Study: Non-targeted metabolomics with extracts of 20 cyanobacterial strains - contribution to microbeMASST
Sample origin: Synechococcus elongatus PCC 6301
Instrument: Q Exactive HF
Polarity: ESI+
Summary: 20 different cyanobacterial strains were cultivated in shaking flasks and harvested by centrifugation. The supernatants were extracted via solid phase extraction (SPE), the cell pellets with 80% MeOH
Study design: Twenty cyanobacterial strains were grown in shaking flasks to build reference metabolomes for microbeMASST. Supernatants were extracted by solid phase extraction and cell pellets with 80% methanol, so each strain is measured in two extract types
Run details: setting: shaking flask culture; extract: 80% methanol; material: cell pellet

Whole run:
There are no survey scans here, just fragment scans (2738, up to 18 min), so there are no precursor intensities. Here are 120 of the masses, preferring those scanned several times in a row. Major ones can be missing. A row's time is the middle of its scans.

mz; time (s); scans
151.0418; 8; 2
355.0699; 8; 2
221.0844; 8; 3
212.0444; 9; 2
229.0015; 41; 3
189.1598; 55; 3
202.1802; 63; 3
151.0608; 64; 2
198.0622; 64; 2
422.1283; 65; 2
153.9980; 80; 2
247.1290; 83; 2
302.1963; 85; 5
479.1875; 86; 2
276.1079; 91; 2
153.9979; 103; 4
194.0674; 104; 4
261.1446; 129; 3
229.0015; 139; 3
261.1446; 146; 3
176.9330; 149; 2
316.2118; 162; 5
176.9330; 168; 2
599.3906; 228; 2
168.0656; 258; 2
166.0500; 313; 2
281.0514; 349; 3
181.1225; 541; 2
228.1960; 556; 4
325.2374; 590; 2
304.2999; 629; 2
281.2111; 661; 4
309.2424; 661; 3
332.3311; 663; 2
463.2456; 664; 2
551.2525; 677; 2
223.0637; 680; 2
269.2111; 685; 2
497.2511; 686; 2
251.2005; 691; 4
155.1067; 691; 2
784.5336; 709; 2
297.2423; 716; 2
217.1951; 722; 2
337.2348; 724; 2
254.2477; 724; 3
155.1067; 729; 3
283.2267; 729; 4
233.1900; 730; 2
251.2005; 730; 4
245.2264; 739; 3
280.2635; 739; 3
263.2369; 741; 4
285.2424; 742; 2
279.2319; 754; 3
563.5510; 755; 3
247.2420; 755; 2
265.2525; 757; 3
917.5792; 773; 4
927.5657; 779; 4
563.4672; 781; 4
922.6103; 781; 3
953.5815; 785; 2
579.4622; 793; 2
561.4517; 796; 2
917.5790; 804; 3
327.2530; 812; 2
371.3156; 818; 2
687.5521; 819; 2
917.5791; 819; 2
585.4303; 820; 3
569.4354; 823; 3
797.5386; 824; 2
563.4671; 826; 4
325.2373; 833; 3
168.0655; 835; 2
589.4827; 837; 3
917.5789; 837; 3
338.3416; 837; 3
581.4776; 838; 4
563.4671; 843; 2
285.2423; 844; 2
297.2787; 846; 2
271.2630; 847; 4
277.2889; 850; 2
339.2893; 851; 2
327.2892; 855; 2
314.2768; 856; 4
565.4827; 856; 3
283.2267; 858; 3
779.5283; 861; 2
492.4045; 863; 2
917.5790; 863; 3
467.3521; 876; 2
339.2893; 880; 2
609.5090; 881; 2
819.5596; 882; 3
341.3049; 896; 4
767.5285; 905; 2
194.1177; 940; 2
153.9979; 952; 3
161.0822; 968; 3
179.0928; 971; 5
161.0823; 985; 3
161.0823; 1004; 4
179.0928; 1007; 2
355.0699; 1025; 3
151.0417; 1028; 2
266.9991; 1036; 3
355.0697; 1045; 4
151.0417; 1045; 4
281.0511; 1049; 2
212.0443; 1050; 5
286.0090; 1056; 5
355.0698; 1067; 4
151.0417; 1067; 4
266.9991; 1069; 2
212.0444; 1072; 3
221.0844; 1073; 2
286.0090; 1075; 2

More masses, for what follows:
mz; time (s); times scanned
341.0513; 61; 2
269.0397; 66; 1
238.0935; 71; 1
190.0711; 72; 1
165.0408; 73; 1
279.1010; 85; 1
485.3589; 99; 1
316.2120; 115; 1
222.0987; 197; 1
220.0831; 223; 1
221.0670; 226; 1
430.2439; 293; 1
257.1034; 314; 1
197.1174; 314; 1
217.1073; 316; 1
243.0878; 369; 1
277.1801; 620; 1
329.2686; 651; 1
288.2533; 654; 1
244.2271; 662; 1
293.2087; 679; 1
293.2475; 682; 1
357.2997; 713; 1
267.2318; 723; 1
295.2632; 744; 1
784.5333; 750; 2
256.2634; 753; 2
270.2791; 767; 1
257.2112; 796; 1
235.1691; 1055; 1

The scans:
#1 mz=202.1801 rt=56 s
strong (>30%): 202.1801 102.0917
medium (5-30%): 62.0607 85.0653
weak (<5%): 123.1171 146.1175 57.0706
Neutral formula C11H23NO2 ([M+H]+); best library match 4-Hydroxy-1-(2-hydroxyethyl)-2,2,6,6-tetramethylpiperidine, SMILES CC1(C)CC(O)CC(C)(C)N1CCO.
Peak formulas, by exact mass:
62.0607 C2H8NO+
85.0653 C5H9O+
102.0917 C5H12NO+
123.1171 C9H15+
146.1175 C7H16NO2+ (loss of C4H8)
202.1801 C11H24NO2+ (precursor)

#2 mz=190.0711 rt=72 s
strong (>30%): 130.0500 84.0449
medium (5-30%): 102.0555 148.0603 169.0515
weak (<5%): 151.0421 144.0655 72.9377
C7H11NO5, seen as [M+H]+. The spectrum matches N-acetyl-dl-glutamic acid, C(=O)(O)C(CCC(=O)O)N=C(C)O (MSI level 2). Class: Organic acids and derivatives / Carboxylic acids and derivatives.
Peak formulas, by exact mass:
84.0449 C4H6NO+
102.0555 C4H8NO2+ (loss of C3H4O3)
130.0500 C5H8NO3+ (*CC(N=C(C)O)C(=O)O)
144.0655 C6H10NO3+ (loss of CH2O2)
148.0603 C5H10NO4+ (loss of C2H2O)

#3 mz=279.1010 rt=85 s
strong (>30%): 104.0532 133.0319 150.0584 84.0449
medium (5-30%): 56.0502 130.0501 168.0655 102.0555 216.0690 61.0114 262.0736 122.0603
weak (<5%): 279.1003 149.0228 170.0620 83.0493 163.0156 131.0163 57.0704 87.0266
[M+H]+, C10H18N2O5S, CSCCC(N=C(O)CCC(N)C(=O)O)C(=O)O, gamma-Glutamylmethionine [level 2].
Peak formulas, by exact mass:
56.0502 C3H6N+
61.0114 C2H5S+
84.0449 C4H6NO+
87.0266 C4H7S+
102.0555 C4H8NO2+ (*CCC(N)C(=O)O)
104.0532 C4H10NS+
122.0603 C7H8NO+
130.0501 C5H8NO3+
131.0163 C5H7O2S+
133.0319 C5H9O2S+ (*C(CCSC)C(=O)O)
150.0584 C5H12NO2S+
168.0655 C8H10NO3+
216.0690 C9H14NO3S+ (loss of CH5NO2)
279.1003 C10H19N2O5S+ (precursor)

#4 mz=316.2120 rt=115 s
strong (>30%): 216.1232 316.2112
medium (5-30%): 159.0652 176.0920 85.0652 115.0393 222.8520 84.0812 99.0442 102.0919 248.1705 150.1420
Tentatively COC(=O)CCC(=O)OCCN1C(C)(C)CC(O)CC1(C)C (C16H29NO5, [M+H]+). (p = 0.64).
Peak formulas, by exact mass:
84.0812 C5H10N+
85.0652 C5H9O+
99.0442 C5H7O2+
102.0919 C5H12NO+
115.0393 C5H7O3+
159.0652 C7H11O4+
176.0920 C7H14NO4+
216.1232 C10H18NO4+
316.2112 C16H30NO5+ (precursor)
Possible structures for C16H29NO5 [M+H]+ (probability):
COC(=O)CCC(=O)OCCN1C(C)(C)CC(O)CC1(C)C, p=0.64
C=C(CC(=O)OC)OOCCN1C(C)(C)CC(O)CC1(C)C, p=0.06
COC(=O)CCC(=O)OCCN1C(C)(C)CCC(O)C1(C)C, p=0.03
other, p=0.27

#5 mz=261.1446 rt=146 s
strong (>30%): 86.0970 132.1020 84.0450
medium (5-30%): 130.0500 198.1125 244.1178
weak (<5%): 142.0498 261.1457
Level 2: gamma-Glutamylleucine | C11H20N2O5 | [M+H]+ | CC(C)CC(NC(=O)CCC(N)C(=O)O)C(=O)O Regioisomers cannot be ruled out by MS2. (Organic acids and derivatives > Carboxylic acids and derivatives).
Peak formulas, by exact mass:
84.0450 C4H6NO+
86.0970 C5H12N+
130.0500 C5H8NO3+
132.1020 C6H14NO2+
142.0498 C6H8NO3+
198.1125 C10H16NO3+ (loss of CH5NO2)
244.1178 C11H18NO5+ (loss of NH3)
261.1457 C11H21N2O5+ (precursor)

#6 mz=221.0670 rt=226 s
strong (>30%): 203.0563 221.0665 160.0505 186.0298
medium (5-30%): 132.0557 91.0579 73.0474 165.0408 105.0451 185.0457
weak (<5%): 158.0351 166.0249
[M+H]+ of C9H8N4O3, probably 6-propionylpteridine-2,4(1H,3H)-dione, CCC(=O)c1cnc2[nH]c(=O)[nH]c(=O)c2n1. (p = 0.90). Likely class: Pteridines and derivatives.
Peak formulas, by exact mass:
105.0451 C6H5N2+
132.0557 C7H6N3+ (loss of C2H3NO3)
160.0505 C8H6N3O+ (loss of CH3NO2)
165.0408 C6H5N4O2+ (*c1cnc2[nH]c(=O)[nH]c(=O)c2n1)
185.0457 C9H5N4O+ (loss of 2 H2O)
203.0563 C9H7N4O2+ (loss of H2O)
221.0665 C9H9N4O3+ (precursor)
Possible structures for C9H8N4O3 [M+H]+ (probability):
6-propionylpteridine-2,4(1H,3H)-dione, CCC(=O)c1cnc2[nH]c(=O)[nH]c(=O)c2n1, p=0.90
other, p=0.10

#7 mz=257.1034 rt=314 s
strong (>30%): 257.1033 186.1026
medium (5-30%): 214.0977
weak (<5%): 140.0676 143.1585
[M+H]+ of C13H12N4O2, probably Lumiflavin, Cc1cc2nc3c(O)nc(=O)nc-3n(C)c2cc1C. (p = 0.81).
Peak formulas, by exact mass:
186.1026 C11H12N3+ (loss of C2HNO2)
214.0977 C12H12N3O+ (loss of HNCO)
257.1033 C13H13N4O2+ (precursor)
Possible structures for C13H12N4O2 [M+H]+ (probability):
Lumiflavin, Cc1cc2nc3c(O)nc(=O)nc-3n(C)c2cc1C, p=0.81
other, p=0.19

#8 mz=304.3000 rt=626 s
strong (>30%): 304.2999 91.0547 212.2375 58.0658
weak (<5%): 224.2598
Benzododecinium, CCCCCCCCCCCC[N+](C)(C)Cc1ccccc1 or a close isomer (C21H38N, [M]+). (p = 0.97). Likely class: Benzene and substituted derivatives.
Peak formulas, by exact mass:
58.0658 C3H8N+
91.0547 C7H7+
212.2375 C14H30N+ (loss of C7H8)
304.2999 C21H38N+ (precursor)

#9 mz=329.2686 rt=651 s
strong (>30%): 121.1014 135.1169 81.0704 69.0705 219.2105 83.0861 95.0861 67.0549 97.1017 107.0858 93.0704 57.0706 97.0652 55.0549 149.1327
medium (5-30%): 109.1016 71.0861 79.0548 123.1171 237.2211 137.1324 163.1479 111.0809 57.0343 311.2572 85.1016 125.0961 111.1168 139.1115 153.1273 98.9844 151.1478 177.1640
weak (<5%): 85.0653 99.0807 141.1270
Lipid MG 16:1 (C19H36O4, [M+H]+); chains and positions are not fixed. (p = 0.98).
Peak formulas, by exact mass:
55.0549 C4H7+
57.0343 C3H5O+
57.0706 C4H9+
67.0549 C5H7+
69.0705 C5H9+
71.0861 C5H11+
79.0548 C6H7+
81.0704 C6H9+
83.0861 C6H11+
85.0653 C5H9O+
85.1016 C6H13+
93.0704 C7H9+
95.0861 C7H11+
97.0652 C6H9O+
97.1017 C7H13+
99.0807 C6H11O+
107.0858 C8H11+
109.1016 C8H13+
111.0809 C7H11O+
111.1168 C8H15+
121.1014 C9H13+
123.1171 C9H15+
125.0961 C8H13O+
135.1169 C10H15+
137.1324 C10H17+
139.1115 C9H15O+
149.1327 C11H17+
151.1478 C11H19+
153.1273 C10H17O+
163.1479 C12H19+
177.1640 C13H21+
219.2105 C16H27+
237.2211 C16H29O+ (loss of C3H8O3)

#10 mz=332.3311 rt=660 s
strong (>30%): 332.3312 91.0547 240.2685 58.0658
Benzyl-dimethyl-tetradecylammonium, CCCCCCCCCCCCCC[N+](C)(C)Cc1ccccc1 or a close isomer (C23H42N, [M]+). (p = 0.97). Likely class: Benzene and substituted derivatives.
Peak formulas, by exact mass:
58.0658 C3H8N+
91.0547 C7H7+
240.2685 C16H34N+ (loss of C7H8)
332.3312 C23H42N+ (precursor)

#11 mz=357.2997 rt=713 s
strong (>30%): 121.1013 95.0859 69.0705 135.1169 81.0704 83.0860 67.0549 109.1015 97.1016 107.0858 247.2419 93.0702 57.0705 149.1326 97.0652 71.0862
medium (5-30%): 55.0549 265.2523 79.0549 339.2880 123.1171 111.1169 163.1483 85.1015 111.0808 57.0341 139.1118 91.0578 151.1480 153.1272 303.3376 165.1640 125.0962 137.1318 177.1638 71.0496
Lipid MG 18:1 (C21H40O4, [M+H]+); chains and positions are not fixed. (p = 0.98).
Peak formulas, by exact mass:
55.0549 C4H7+
57.0341 C3H5O+
57.0705 C4H9+
67.0549 C5H7+
69.0705 C5H9+
71.0496 C4H7O+
71.0862 C5H11+
79.0549 C6H7+
81.0704 C6H9+
83.0860 C6H11+
85.1015 C6H13+
93.0702 C7H9+
95.0859 C7H11+
97.0652 C6H9O+
97.1016 C7H13+
107.0858 C8H11+
109.1015 C8H13+
111.0808 C7H11O+
111.1169 C8H15+
121.1013 C9H13+
123.1171 C9H15+
125.0962 C8H13O+
135.1169 C10H15+
139.1118 C9H15O+
149.1326 C11H17+
151.1480 C11H19+
153.1272 C10H17O+
163.1483 C12H19+
165.1640 C12H21+
177.1638 C13H21+
247.2419 C18H31+

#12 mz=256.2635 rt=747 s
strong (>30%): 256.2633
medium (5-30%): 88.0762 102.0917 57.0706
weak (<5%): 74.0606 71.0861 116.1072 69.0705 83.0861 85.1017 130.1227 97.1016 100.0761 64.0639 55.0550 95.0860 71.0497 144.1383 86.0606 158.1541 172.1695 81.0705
C16H33NO, seen as [M+H]+. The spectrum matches Palmitamide, CCCCCCCCCCCCCCCC(N)=O (MSI level 2). Lipid shorthand: FA 16:0 amide. Chain, branch and double-bond positions are not determined.
Peak formulas, by exact mass:
55.0550 C4H7+
57.0706 C4H9+
69.0705 C5H9+
71.0497 C4H7O+
71.0861 C5H11+
74.0606 C3H8NO+
81.0705 C6H9+
83.0861 C6H11+
85.1017 C6H13+
86.0606 C4H8NO+
88.0762 C4H10NO+
95.0860 C7H11+
97.1016 C7H13+
100.0761 C5H10NO+
102.0917 C5H12NO+
116.1072 C6H14NO+
130.1227 C7H16NO+
144.1383 C8H18NO+
158.1541 C9H20NO+ (loss of C7H14)
172.1695 C10H22NO+ (loss of C6H12)
256.2633 C16H34NO+ (precursor)

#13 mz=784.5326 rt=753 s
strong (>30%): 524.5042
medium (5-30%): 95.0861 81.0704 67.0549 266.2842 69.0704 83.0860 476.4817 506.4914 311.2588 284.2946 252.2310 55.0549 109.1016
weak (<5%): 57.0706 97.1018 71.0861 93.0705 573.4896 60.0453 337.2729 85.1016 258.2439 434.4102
Tentatively the lipid PI-Cer 33:0;O3 (C39H78NO12P, [M+H]+). (p = 0.69).
Peak formulas, by exact mass:
55.0549 C4H7+
57.0706 C4H9+
67.0549 C5H7+
69.0704 C5H9+
71.0861 C5H11+
81.0704 C6H9+
83.0860 C6H11+
93.0705 C7H9+
95.0861 C7H11+
97.1018 C7H13+
109.1016 C8H13+
266.2842 C18H36N+
311.2588 C19H35O3+
524.5042 C33H66NO3+

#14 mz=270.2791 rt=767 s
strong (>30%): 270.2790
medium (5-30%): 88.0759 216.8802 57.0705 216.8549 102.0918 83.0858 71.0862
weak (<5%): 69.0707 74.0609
Tentatively Heptadecanamide, CCCCCCCCCCCCCCCCC(N)=O or a related isomer (C17H35NO, [M+H]+). (p = 0.55). Likely class: Fatty Acyls.
Peak formulas, by exact mass:
57.0705 C4H9+
69.0707 C5H9+
71.0862 C5H11+
74.0609 C3H8NO+
83.0858 C6H11+
88.0759 C4H10NO+
102.0918 C5H12NO+
270.2790 C17H36NO+ (precursor)

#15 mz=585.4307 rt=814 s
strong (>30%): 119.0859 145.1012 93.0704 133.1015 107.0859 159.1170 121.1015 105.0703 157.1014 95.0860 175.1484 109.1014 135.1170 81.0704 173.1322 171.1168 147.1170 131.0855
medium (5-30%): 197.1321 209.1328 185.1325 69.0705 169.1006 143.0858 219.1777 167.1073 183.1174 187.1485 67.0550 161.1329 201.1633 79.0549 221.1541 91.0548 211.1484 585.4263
Tentative: Antheraxanthin (C40H56O3, [M+H]+), CC(C=CC=C(C)C=CC1=C(C)CC(O)CC1(C)C)=CC=CC=C(C)C=CC=C(C)C=CC12OC1(C)CC(O)CC2(C)C, or a close isomer. (Lipids and lipid-like molecules > Prenol lipids).
Peak formulas, by exact mass:
93.0704 C7H9+
95.0860 C7H11+
105.0703 C8H9+
107.0859 C8H11+
109.1014 C8H13+
119.0859 C9H11+
121.1015 C9H13+
131.0855 C10H11+
133.1015 C10H13+
135.1170 C10H15+
143.0858 C11H11+
145.1012 C11H13+
147.1170 C11H15+
157.1014 C12H13+
159.1170 C12H15+
161.1329 C12H17+
171.1168 C13H15+
173.1322 C13H17+
175.1484 C13H19+
183.1174 C14H15+
185.1325 C14H17+
187.1485 C14H19+
209.1328 C16H17+
211.1484 C16H19+
221.1541 C14H21O2+
585.4263 C40H57O3+ (precursor)

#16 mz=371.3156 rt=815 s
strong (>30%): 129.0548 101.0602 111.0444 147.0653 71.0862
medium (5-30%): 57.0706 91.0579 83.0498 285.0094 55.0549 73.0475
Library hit: Di(2-ethylhexyl) adipate; C22H42O4; [M+H]+; CCCCC(CC)COC(=O)CCCCC(=O)OCC(CC)CCCC. Class: Lipids and lipid-like molecules / Fatty Acyls.
Peak formulas, by exact mass:
55.0549 C4H7+
57.0706 C4H9+ (*CCCC)
71.0862 C5H11+
83.0498 C5H7O+
101.0602 C5H9O2+
111.0444 C6H7O2+
129.0548 C6H9O3+
147.0653 C6H11O4+

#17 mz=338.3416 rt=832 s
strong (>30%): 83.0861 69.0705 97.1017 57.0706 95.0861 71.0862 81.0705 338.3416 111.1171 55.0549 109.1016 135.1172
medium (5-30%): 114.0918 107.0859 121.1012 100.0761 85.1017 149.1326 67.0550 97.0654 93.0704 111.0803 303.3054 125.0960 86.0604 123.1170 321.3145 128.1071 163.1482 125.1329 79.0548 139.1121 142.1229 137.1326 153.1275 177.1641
Lipid FA 22:1 amide (C22H43NO, [M+H]+), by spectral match.
Peak formulas, by exact mass:
55.0549 C4H7+
57.0706 C4H9+
67.0550 C5H7+
69.0705 C5H9+
71.0862 C5H11+
79.0548 C6H7+
81.0705 C6H9+
83.0861 C6H11+
85.1017 C6H13+
86.0604 C4H8NO+
93.0704 C7H9+
95.0861 C7H11+
97.0654 C6H9O+
97.1017 C7H13+
100.0761 C5H10NO+
107.0859 C8H11+
109.1016 C8H13+
111.0803 C7H11O+
111.1171 C8H15+
114.0918 C6H12NO+
121.1012 C9H13+
123.1170 C9H15+
125.0960 C8H13O+
125.1329 C9H17+
128.1071 C7H14NO+
135.1172 C10H15+
137.1326 C10H17+
139.1121 C9H15O+
142.1229 C8H16NO+
149.1326 C11H17+
163.1482 C12H19+
177.1641 C13H21+
303.3054 C22H39+ (loss of H2O + NH3)
338.3416 C22H44NO+ (precursor)

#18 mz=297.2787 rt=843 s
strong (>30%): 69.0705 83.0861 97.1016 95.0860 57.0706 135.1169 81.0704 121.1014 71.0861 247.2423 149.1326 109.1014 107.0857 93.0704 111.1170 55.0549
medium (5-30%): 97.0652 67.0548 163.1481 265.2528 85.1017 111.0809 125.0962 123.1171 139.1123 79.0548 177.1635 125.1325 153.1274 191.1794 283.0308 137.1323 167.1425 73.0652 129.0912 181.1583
Tentatively the lipid FA 18:1 methyl ester (C19H36O2, [M+H]+). (p = 0.65).
Peak formulas, by exact mass:
55.0549 C4H7+
57.0706 C4H9+
67.0548 C5H7+
69.0705 C5H9+
71.0861 C5H11+
73.0652 C4H9O+
79.0548 C6H7+
81.0704 C6H9+
83.0861 C6H11+
85.1017 C6H13+
93.0704 C7H9+
95.0860 C7H11+
97.0652 C6H9O+
97.1016 C7H13+
107.0857 C8H11+
109.1014 C8H13+
111.0809 C7H11O+
111.1170 C8H15+
121.1014 C9H13+
123.1171 C9H15+
125.0962 C8H13O+
125.1325 C9H17+
129.0912 C7H13O2+
135.1169 C10H15+
137.1323 C10H17+
139.1123 C9H15O+
149.1326 C11H17+
153.1274 C10H17O+
163.1481 C12H19+
247.2423 C18H31+
265.2528 C18H33O+ (loss of CH4O)

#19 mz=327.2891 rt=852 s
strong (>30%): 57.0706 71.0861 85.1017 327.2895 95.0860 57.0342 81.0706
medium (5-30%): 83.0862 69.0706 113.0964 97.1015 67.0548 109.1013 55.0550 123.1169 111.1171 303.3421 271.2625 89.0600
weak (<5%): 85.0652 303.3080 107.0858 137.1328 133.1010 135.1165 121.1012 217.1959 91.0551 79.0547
Tentatively the lipid MG 17:0 (C20H40O4, [M+H-H2O]+). (p = 0.67).
Peak formulas, by exact mass:
55.0550 C4H7+
57.0342 C3H5O+
57.0706 C4H9+
67.0548 C5H7+
69.0706 C5H9+
71.0861 C5H11+
81.0706 C6H9+
83.0862 C6H11+
85.0652 C5H9O+
85.1017 C6H13+
95.0860 C7H11+
97.1015 C7H13+
107.0858 C8H11+
109.1013 C8H13+
111.1171 C8H15+
113.0964 C7H13O+
123.1169 C9H15+
327.2895 C20H39O3+ (precursor)

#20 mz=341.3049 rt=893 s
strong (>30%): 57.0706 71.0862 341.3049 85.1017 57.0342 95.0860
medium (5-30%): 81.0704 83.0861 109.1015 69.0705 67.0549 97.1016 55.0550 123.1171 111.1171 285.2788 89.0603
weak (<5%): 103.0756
Lipid MG 18:0 (C21H42O4, [M+H-H2O]+); chains and positions are not fixed. (p = 0.92).
Peak formulas, by exact mass:
55.0550 C4H7+
57.0342 C3H5O+
57.0706 C4H9+
67.0549 C5H7+
69.0705 C5H9+
71.0862 C5H11+
81.0704 C6H9+
83.0861 C6H11+
85.1017 C6H13+
95.0860 C7H11+
97.1016 C7H13+
109.1015 C8H13+
111.1171 C8H15+
123.1171 C9H15+
285.2788 C18H37O2+ (loss of C3H4O)
341.3049 C21H41O3+ (precursor)

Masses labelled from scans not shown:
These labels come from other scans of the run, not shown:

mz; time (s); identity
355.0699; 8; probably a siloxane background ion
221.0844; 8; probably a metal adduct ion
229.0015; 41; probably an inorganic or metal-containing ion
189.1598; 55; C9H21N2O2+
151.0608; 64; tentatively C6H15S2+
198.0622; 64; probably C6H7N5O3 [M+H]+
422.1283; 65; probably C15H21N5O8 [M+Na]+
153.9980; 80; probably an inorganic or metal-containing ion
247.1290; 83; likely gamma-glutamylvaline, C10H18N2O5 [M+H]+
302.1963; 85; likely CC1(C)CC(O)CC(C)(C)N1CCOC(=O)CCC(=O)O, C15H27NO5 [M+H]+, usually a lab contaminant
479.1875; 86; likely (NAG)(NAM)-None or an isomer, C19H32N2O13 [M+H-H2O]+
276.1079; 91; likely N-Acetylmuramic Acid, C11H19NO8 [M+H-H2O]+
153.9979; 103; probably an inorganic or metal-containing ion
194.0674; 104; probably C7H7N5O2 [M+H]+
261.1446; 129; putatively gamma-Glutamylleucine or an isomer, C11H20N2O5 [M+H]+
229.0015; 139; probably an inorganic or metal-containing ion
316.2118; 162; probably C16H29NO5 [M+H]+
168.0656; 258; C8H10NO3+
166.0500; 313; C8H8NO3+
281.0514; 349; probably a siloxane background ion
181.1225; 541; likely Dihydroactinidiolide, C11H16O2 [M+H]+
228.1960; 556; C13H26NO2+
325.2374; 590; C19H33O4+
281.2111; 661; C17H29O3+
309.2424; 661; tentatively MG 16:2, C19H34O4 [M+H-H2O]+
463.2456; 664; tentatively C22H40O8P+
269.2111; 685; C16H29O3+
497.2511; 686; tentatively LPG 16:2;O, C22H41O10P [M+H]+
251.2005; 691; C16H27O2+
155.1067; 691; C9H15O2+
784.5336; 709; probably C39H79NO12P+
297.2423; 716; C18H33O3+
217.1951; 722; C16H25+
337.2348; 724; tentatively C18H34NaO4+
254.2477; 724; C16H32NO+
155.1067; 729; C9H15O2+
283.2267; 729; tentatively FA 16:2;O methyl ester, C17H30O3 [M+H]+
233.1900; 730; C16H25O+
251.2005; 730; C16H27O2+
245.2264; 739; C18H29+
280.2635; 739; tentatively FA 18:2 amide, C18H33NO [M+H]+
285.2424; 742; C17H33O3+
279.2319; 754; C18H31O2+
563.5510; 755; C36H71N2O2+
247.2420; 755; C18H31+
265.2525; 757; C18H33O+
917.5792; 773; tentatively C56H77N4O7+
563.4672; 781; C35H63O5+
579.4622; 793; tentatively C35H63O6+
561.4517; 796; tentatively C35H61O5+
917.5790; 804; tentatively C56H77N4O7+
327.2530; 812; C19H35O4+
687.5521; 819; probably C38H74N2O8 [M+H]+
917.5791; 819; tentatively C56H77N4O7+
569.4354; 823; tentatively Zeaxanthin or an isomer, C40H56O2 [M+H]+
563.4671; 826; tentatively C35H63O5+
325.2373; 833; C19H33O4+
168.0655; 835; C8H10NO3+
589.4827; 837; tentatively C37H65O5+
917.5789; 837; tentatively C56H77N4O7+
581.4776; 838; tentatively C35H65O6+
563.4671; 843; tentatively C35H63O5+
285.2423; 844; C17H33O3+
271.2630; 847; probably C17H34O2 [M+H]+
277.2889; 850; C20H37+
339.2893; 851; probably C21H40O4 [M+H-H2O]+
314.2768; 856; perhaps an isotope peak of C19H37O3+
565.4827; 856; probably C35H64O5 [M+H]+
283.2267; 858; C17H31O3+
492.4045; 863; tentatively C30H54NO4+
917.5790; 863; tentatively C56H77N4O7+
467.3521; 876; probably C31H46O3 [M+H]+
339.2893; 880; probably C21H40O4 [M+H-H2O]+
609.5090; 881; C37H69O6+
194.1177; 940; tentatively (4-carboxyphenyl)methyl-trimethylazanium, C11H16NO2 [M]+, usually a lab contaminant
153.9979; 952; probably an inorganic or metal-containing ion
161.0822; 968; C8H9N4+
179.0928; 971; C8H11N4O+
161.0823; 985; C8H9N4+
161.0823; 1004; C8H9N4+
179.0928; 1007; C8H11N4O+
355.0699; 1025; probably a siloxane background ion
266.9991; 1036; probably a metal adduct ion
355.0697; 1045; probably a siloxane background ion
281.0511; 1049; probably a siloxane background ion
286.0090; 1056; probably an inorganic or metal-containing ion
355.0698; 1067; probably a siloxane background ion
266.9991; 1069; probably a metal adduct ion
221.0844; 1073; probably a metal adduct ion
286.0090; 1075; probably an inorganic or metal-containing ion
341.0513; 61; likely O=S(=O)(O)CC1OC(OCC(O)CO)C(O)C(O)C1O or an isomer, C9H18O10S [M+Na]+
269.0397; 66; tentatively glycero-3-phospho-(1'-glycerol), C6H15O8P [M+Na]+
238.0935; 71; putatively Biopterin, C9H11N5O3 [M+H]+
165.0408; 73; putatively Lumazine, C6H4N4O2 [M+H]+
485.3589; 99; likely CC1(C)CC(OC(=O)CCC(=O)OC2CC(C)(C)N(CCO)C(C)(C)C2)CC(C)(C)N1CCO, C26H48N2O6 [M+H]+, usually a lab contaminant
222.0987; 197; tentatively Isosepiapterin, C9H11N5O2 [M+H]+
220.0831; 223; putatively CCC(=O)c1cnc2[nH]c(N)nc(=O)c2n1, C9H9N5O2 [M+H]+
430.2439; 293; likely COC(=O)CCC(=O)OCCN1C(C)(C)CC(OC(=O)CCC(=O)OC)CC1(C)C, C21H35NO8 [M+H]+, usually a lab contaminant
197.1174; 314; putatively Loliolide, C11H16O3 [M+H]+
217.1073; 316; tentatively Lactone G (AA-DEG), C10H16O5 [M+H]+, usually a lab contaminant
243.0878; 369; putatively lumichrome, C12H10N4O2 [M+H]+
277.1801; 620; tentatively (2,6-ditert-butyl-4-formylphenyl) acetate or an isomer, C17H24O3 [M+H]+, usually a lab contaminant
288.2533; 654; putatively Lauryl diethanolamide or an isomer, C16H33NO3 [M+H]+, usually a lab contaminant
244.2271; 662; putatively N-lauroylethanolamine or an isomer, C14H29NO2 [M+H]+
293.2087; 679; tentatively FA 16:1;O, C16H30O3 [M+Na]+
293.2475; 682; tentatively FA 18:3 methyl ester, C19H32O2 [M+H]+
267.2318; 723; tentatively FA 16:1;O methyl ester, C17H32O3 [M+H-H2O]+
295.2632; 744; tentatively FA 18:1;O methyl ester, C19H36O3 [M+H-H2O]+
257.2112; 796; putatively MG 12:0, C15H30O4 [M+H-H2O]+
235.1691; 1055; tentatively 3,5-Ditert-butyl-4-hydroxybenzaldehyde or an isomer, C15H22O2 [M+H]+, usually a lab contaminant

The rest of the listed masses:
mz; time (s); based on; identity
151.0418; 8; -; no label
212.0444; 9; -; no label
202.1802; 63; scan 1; putatively 4-Hydroxy-1-(2-hydroxyethyl)-2,2,6,6-tetramethylpiperidine, C11H23NO2 [M+H]+, usually a lab contaminant
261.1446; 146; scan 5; putatively gamma-Glutamylleucine or an isomer, C11H20N2O5 [M+H]+
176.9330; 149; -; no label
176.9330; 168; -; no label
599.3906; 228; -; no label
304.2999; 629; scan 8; Benzododecinium or an isomer, C21H38N [M]+, usually a lab contaminant
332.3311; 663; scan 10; Benzyl-dimethyl-tetradecylammonium or an isomer, C23H42N [M]+, usually a lab contaminant
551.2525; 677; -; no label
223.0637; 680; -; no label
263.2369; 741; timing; probably [M+H-NH3]+ of the molecule that gives 280.2635 (tentatively FA 18:2 amide)
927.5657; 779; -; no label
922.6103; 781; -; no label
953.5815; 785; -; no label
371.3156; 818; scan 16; putatively Di(2-ethylhexyl) adipate, C22H42O4 [M+H]+, usually a lab contaminant
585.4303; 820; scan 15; tentatively Antheraxanthin or an isomer, C40H56O3 [M+H]+
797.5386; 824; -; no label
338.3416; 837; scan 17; putatively FA 22:1 amide, C22H43NO [M+H]+, usually a lab contaminant
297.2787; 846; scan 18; tentatively FA 18:1 methyl ester, C19H36O2 [M+H]+
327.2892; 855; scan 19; tentatively MG 17:0, C20H40O4 [M+H-H2O]+
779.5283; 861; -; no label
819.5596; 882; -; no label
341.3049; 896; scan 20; MG 18:0, C21H42O4 [M+H-H2O]+
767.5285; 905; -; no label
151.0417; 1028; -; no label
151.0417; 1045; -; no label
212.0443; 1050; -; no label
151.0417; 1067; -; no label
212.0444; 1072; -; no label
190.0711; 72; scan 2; putatively N-acetyl-dl-glutamic acid, C7H11NO5 [M+H]+
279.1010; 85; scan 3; putatively gamma-Glutamylmethionine, C10H18N2O5S [M+H]+
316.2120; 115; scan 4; tentatively COC(=O)CCC(=O)OCCN1C(C)(C)CC(O)CC1(C)C, C16H29NO5 [M+H]+, usually a lab contaminant
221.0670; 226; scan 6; likely 6-propionylpteridine-2,4(1H,3H)-dione, C9H8N4O3 [M+H]+
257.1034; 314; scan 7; likely Lumiflavin, C13H12N4O2 [M+H]+
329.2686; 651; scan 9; MG 16:1, C19H36O4 [M+H]+
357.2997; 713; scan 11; MG 18:1, C21H40O4 [M+H]+
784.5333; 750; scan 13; tentatively PI-Cer 33:0;O3, C39H78NO12P [M+H]+
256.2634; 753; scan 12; putatively Palmitamide or an isomer, C16H33NO [M+H]+, usually a lab contaminant
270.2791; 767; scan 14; tentatively Heptadecanamide or an isomer, C17H35NO [M+H]+, usually a lab contaminant

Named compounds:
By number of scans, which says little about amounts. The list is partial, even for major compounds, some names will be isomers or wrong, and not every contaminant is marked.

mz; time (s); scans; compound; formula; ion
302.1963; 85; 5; likely CC1(C)CC(O)CC(C)(C)N1CCOC(=O)CCC(=O)O, usually a lab contaminant; C15H27NO5; [M+H]+
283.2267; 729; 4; tentatively FA 16:2;O methyl ester; C17H30O3; [M+H]+
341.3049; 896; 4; MG 18:0; C21H42O4; [M+H-H2O]+
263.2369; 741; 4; tentatively FA 18:2 amide; C18H33NO; probably [M+H-NH3]+
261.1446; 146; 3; putatively gamma-Glutamylleucine or an isomer; C11H20N2O5; [M+H]+
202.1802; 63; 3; putatively 4-Hydroxy-1-(2-hydroxyethyl)-2,2,6,6-tetramethylpiperidine, usually a lab contaminant; C11H23NO2; [M+H]+
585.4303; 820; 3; tentatively Antheraxanthin or an isomer; C40H56O3; [M+H]+
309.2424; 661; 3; tentatively MG 16:2; C19H34O4; [M+H-H2O]+
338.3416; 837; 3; putatively FA 22:1 amide, usually a lab contaminant; C22H43NO; [M+H]+
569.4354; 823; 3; tentatively Zeaxanthin or an isomer; C40H56O2; [M+H]+
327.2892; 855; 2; tentatively MG 17:0; C20H40O4; [M+H-H2O]+
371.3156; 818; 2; putatively Di(2-ethylhexyl) adipate, usually a lab contaminant; C22H42O4; [M+H]+
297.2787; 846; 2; tentatively FA 18:1 methyl ester; C19H36O2; [M+H]+
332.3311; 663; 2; Benzyl-dimethyl-tetradecylammonium or an isomer, usually a lab contaminant; C23H42N; [M]+
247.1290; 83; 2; likely gamma-glutamylvaline; C10H18N2O5; [M+H]+
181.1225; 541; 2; likely Dihydroactinidiolide; C11H16O2; [M+H]+
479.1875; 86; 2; likely (NAG)(NAM)-None or an isomer; C19H32N2O13; [M+H-H2O]+
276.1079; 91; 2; likely N-Acetylmuramic Acid; C11H19NO8; [M+H-H2O]+
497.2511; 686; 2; tentatively LPG 16:2;O; C22H41O10P; [M+H]+
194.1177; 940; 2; tentatively (4-carboxyphenyl)methyl-trimethylazanium, usually a lab contaminant; C11H16NO2; [M]+
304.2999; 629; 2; Benzododecinium or an isomer, usually a lab contaminant; C21H38N; [M]+
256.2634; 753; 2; putatively Palmitamide or an isomer, usually a lab contaminant; C16H33NO; [M+H]+
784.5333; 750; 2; tentatively PI-Cer 33:0;O3; C39H78NO12P; [M+H]+
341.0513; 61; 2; likely O=S(=O)(O)CC1OC(OCC(O)CO)C(O)C(O)C1O or an isomer; C9H18O10S; [M+Na]+
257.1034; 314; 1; likely Lumiflavin; C13H12N4O2; [M+H]+
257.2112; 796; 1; putatively MG 12:0; C15H30O4; [M+H-H2O]+
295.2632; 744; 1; tentatively FA 18:1;O methyl ester; C19H36O3; [M+H-H2O]+
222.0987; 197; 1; tentatively Isosepiapterin; C9H11N5O2; [M+H]+
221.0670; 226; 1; likely 6-propionylpteridine-2,4(1H,3H)-dione; C9H8N4O3; [M+H]+
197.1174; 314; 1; putatively Loliolide; C11H16O3; [M+H]+
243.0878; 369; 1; putatively lumichrome; C12H10N4O2; [M+H]+
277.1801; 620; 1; tentatively (2,6-ditert-butyl-4-formylphenyl) acetate or an isomer, usually a lab contaminant; C17H24O3; [M+H]+
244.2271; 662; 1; putatively N-lauroylethanolamine or an isomer; C14H29NO2; [M+H]+
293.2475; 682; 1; tentatively FA 18:3 methyl ester; C19H32O2; [M+H]+
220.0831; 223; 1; putatively CCC(=O)c1cnc2[nH]c(N)nc(=O)c2n1; C9H9N5O2; [M+H]+
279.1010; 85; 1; putatively gamma-Glutamylmethionine; C10H18N2O5S; [M+H]+
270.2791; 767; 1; tentatively Heptadecanamide or an isomer, usually a lab contaminant; C17H35NO; [M+H]+
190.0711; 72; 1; putatively N-acetyl-dl-glutamic acid; C7H11NO5; [M+H]+
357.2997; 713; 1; MG 18:1; C21H40O4; [M+H]+
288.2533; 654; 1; putatively Lauryl diethanolamide or an isomer, usually a lab contaminant; C16H33NO3; [M+H]+
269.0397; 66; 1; tentatively glycero-3-phospho-(1'-glycerol); C6H15O8P; [M+Na]+
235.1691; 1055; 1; tentatively 3,5-Ditert-butyl-4-hydroxybenzaldehyde or an isomer, usually a lab contaminant; C15H22O2; [M+H]+
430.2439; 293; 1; likely COC(=O)CCC(=O)OCCN1C(C)(C)CC(OC(=O)CCC(=O)OC)CC1(C)C, usually a lab contaminant; C21H35NO8; [M+H]+
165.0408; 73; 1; putatively Lumazine; C6H4N4O2; [M+H]+
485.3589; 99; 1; likely CC1(C)CC(OC(=O)CCC(=O)OC2CC(C)(C)N(CCO)C(C)(C)C2)CC(C)(C)N1CCO, usually a lab contaminant; C26H48N2O6; [M+H]+
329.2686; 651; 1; MG 16:1; C19H36O4; [M+H]+
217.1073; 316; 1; tentatively Lactone G (AA-DEG), usually a lab contaminant; C10H16O5; [M+H]+
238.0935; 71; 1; putatively Biopterin; C9H11N5O3; [M+H]+
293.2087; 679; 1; tentatively FA 16:1;O; C16H30O3; [M+Na]+
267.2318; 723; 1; tentatively FA 16:1;O methyl ester; C17H32O3; [M+H-H2O]+
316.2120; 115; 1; tentatively COC(=O)CCC(=O)OCCN1C(C)(C)CC(O)CC1(C)C, usually a lab contaminant; C16H29NO5; [M+H]+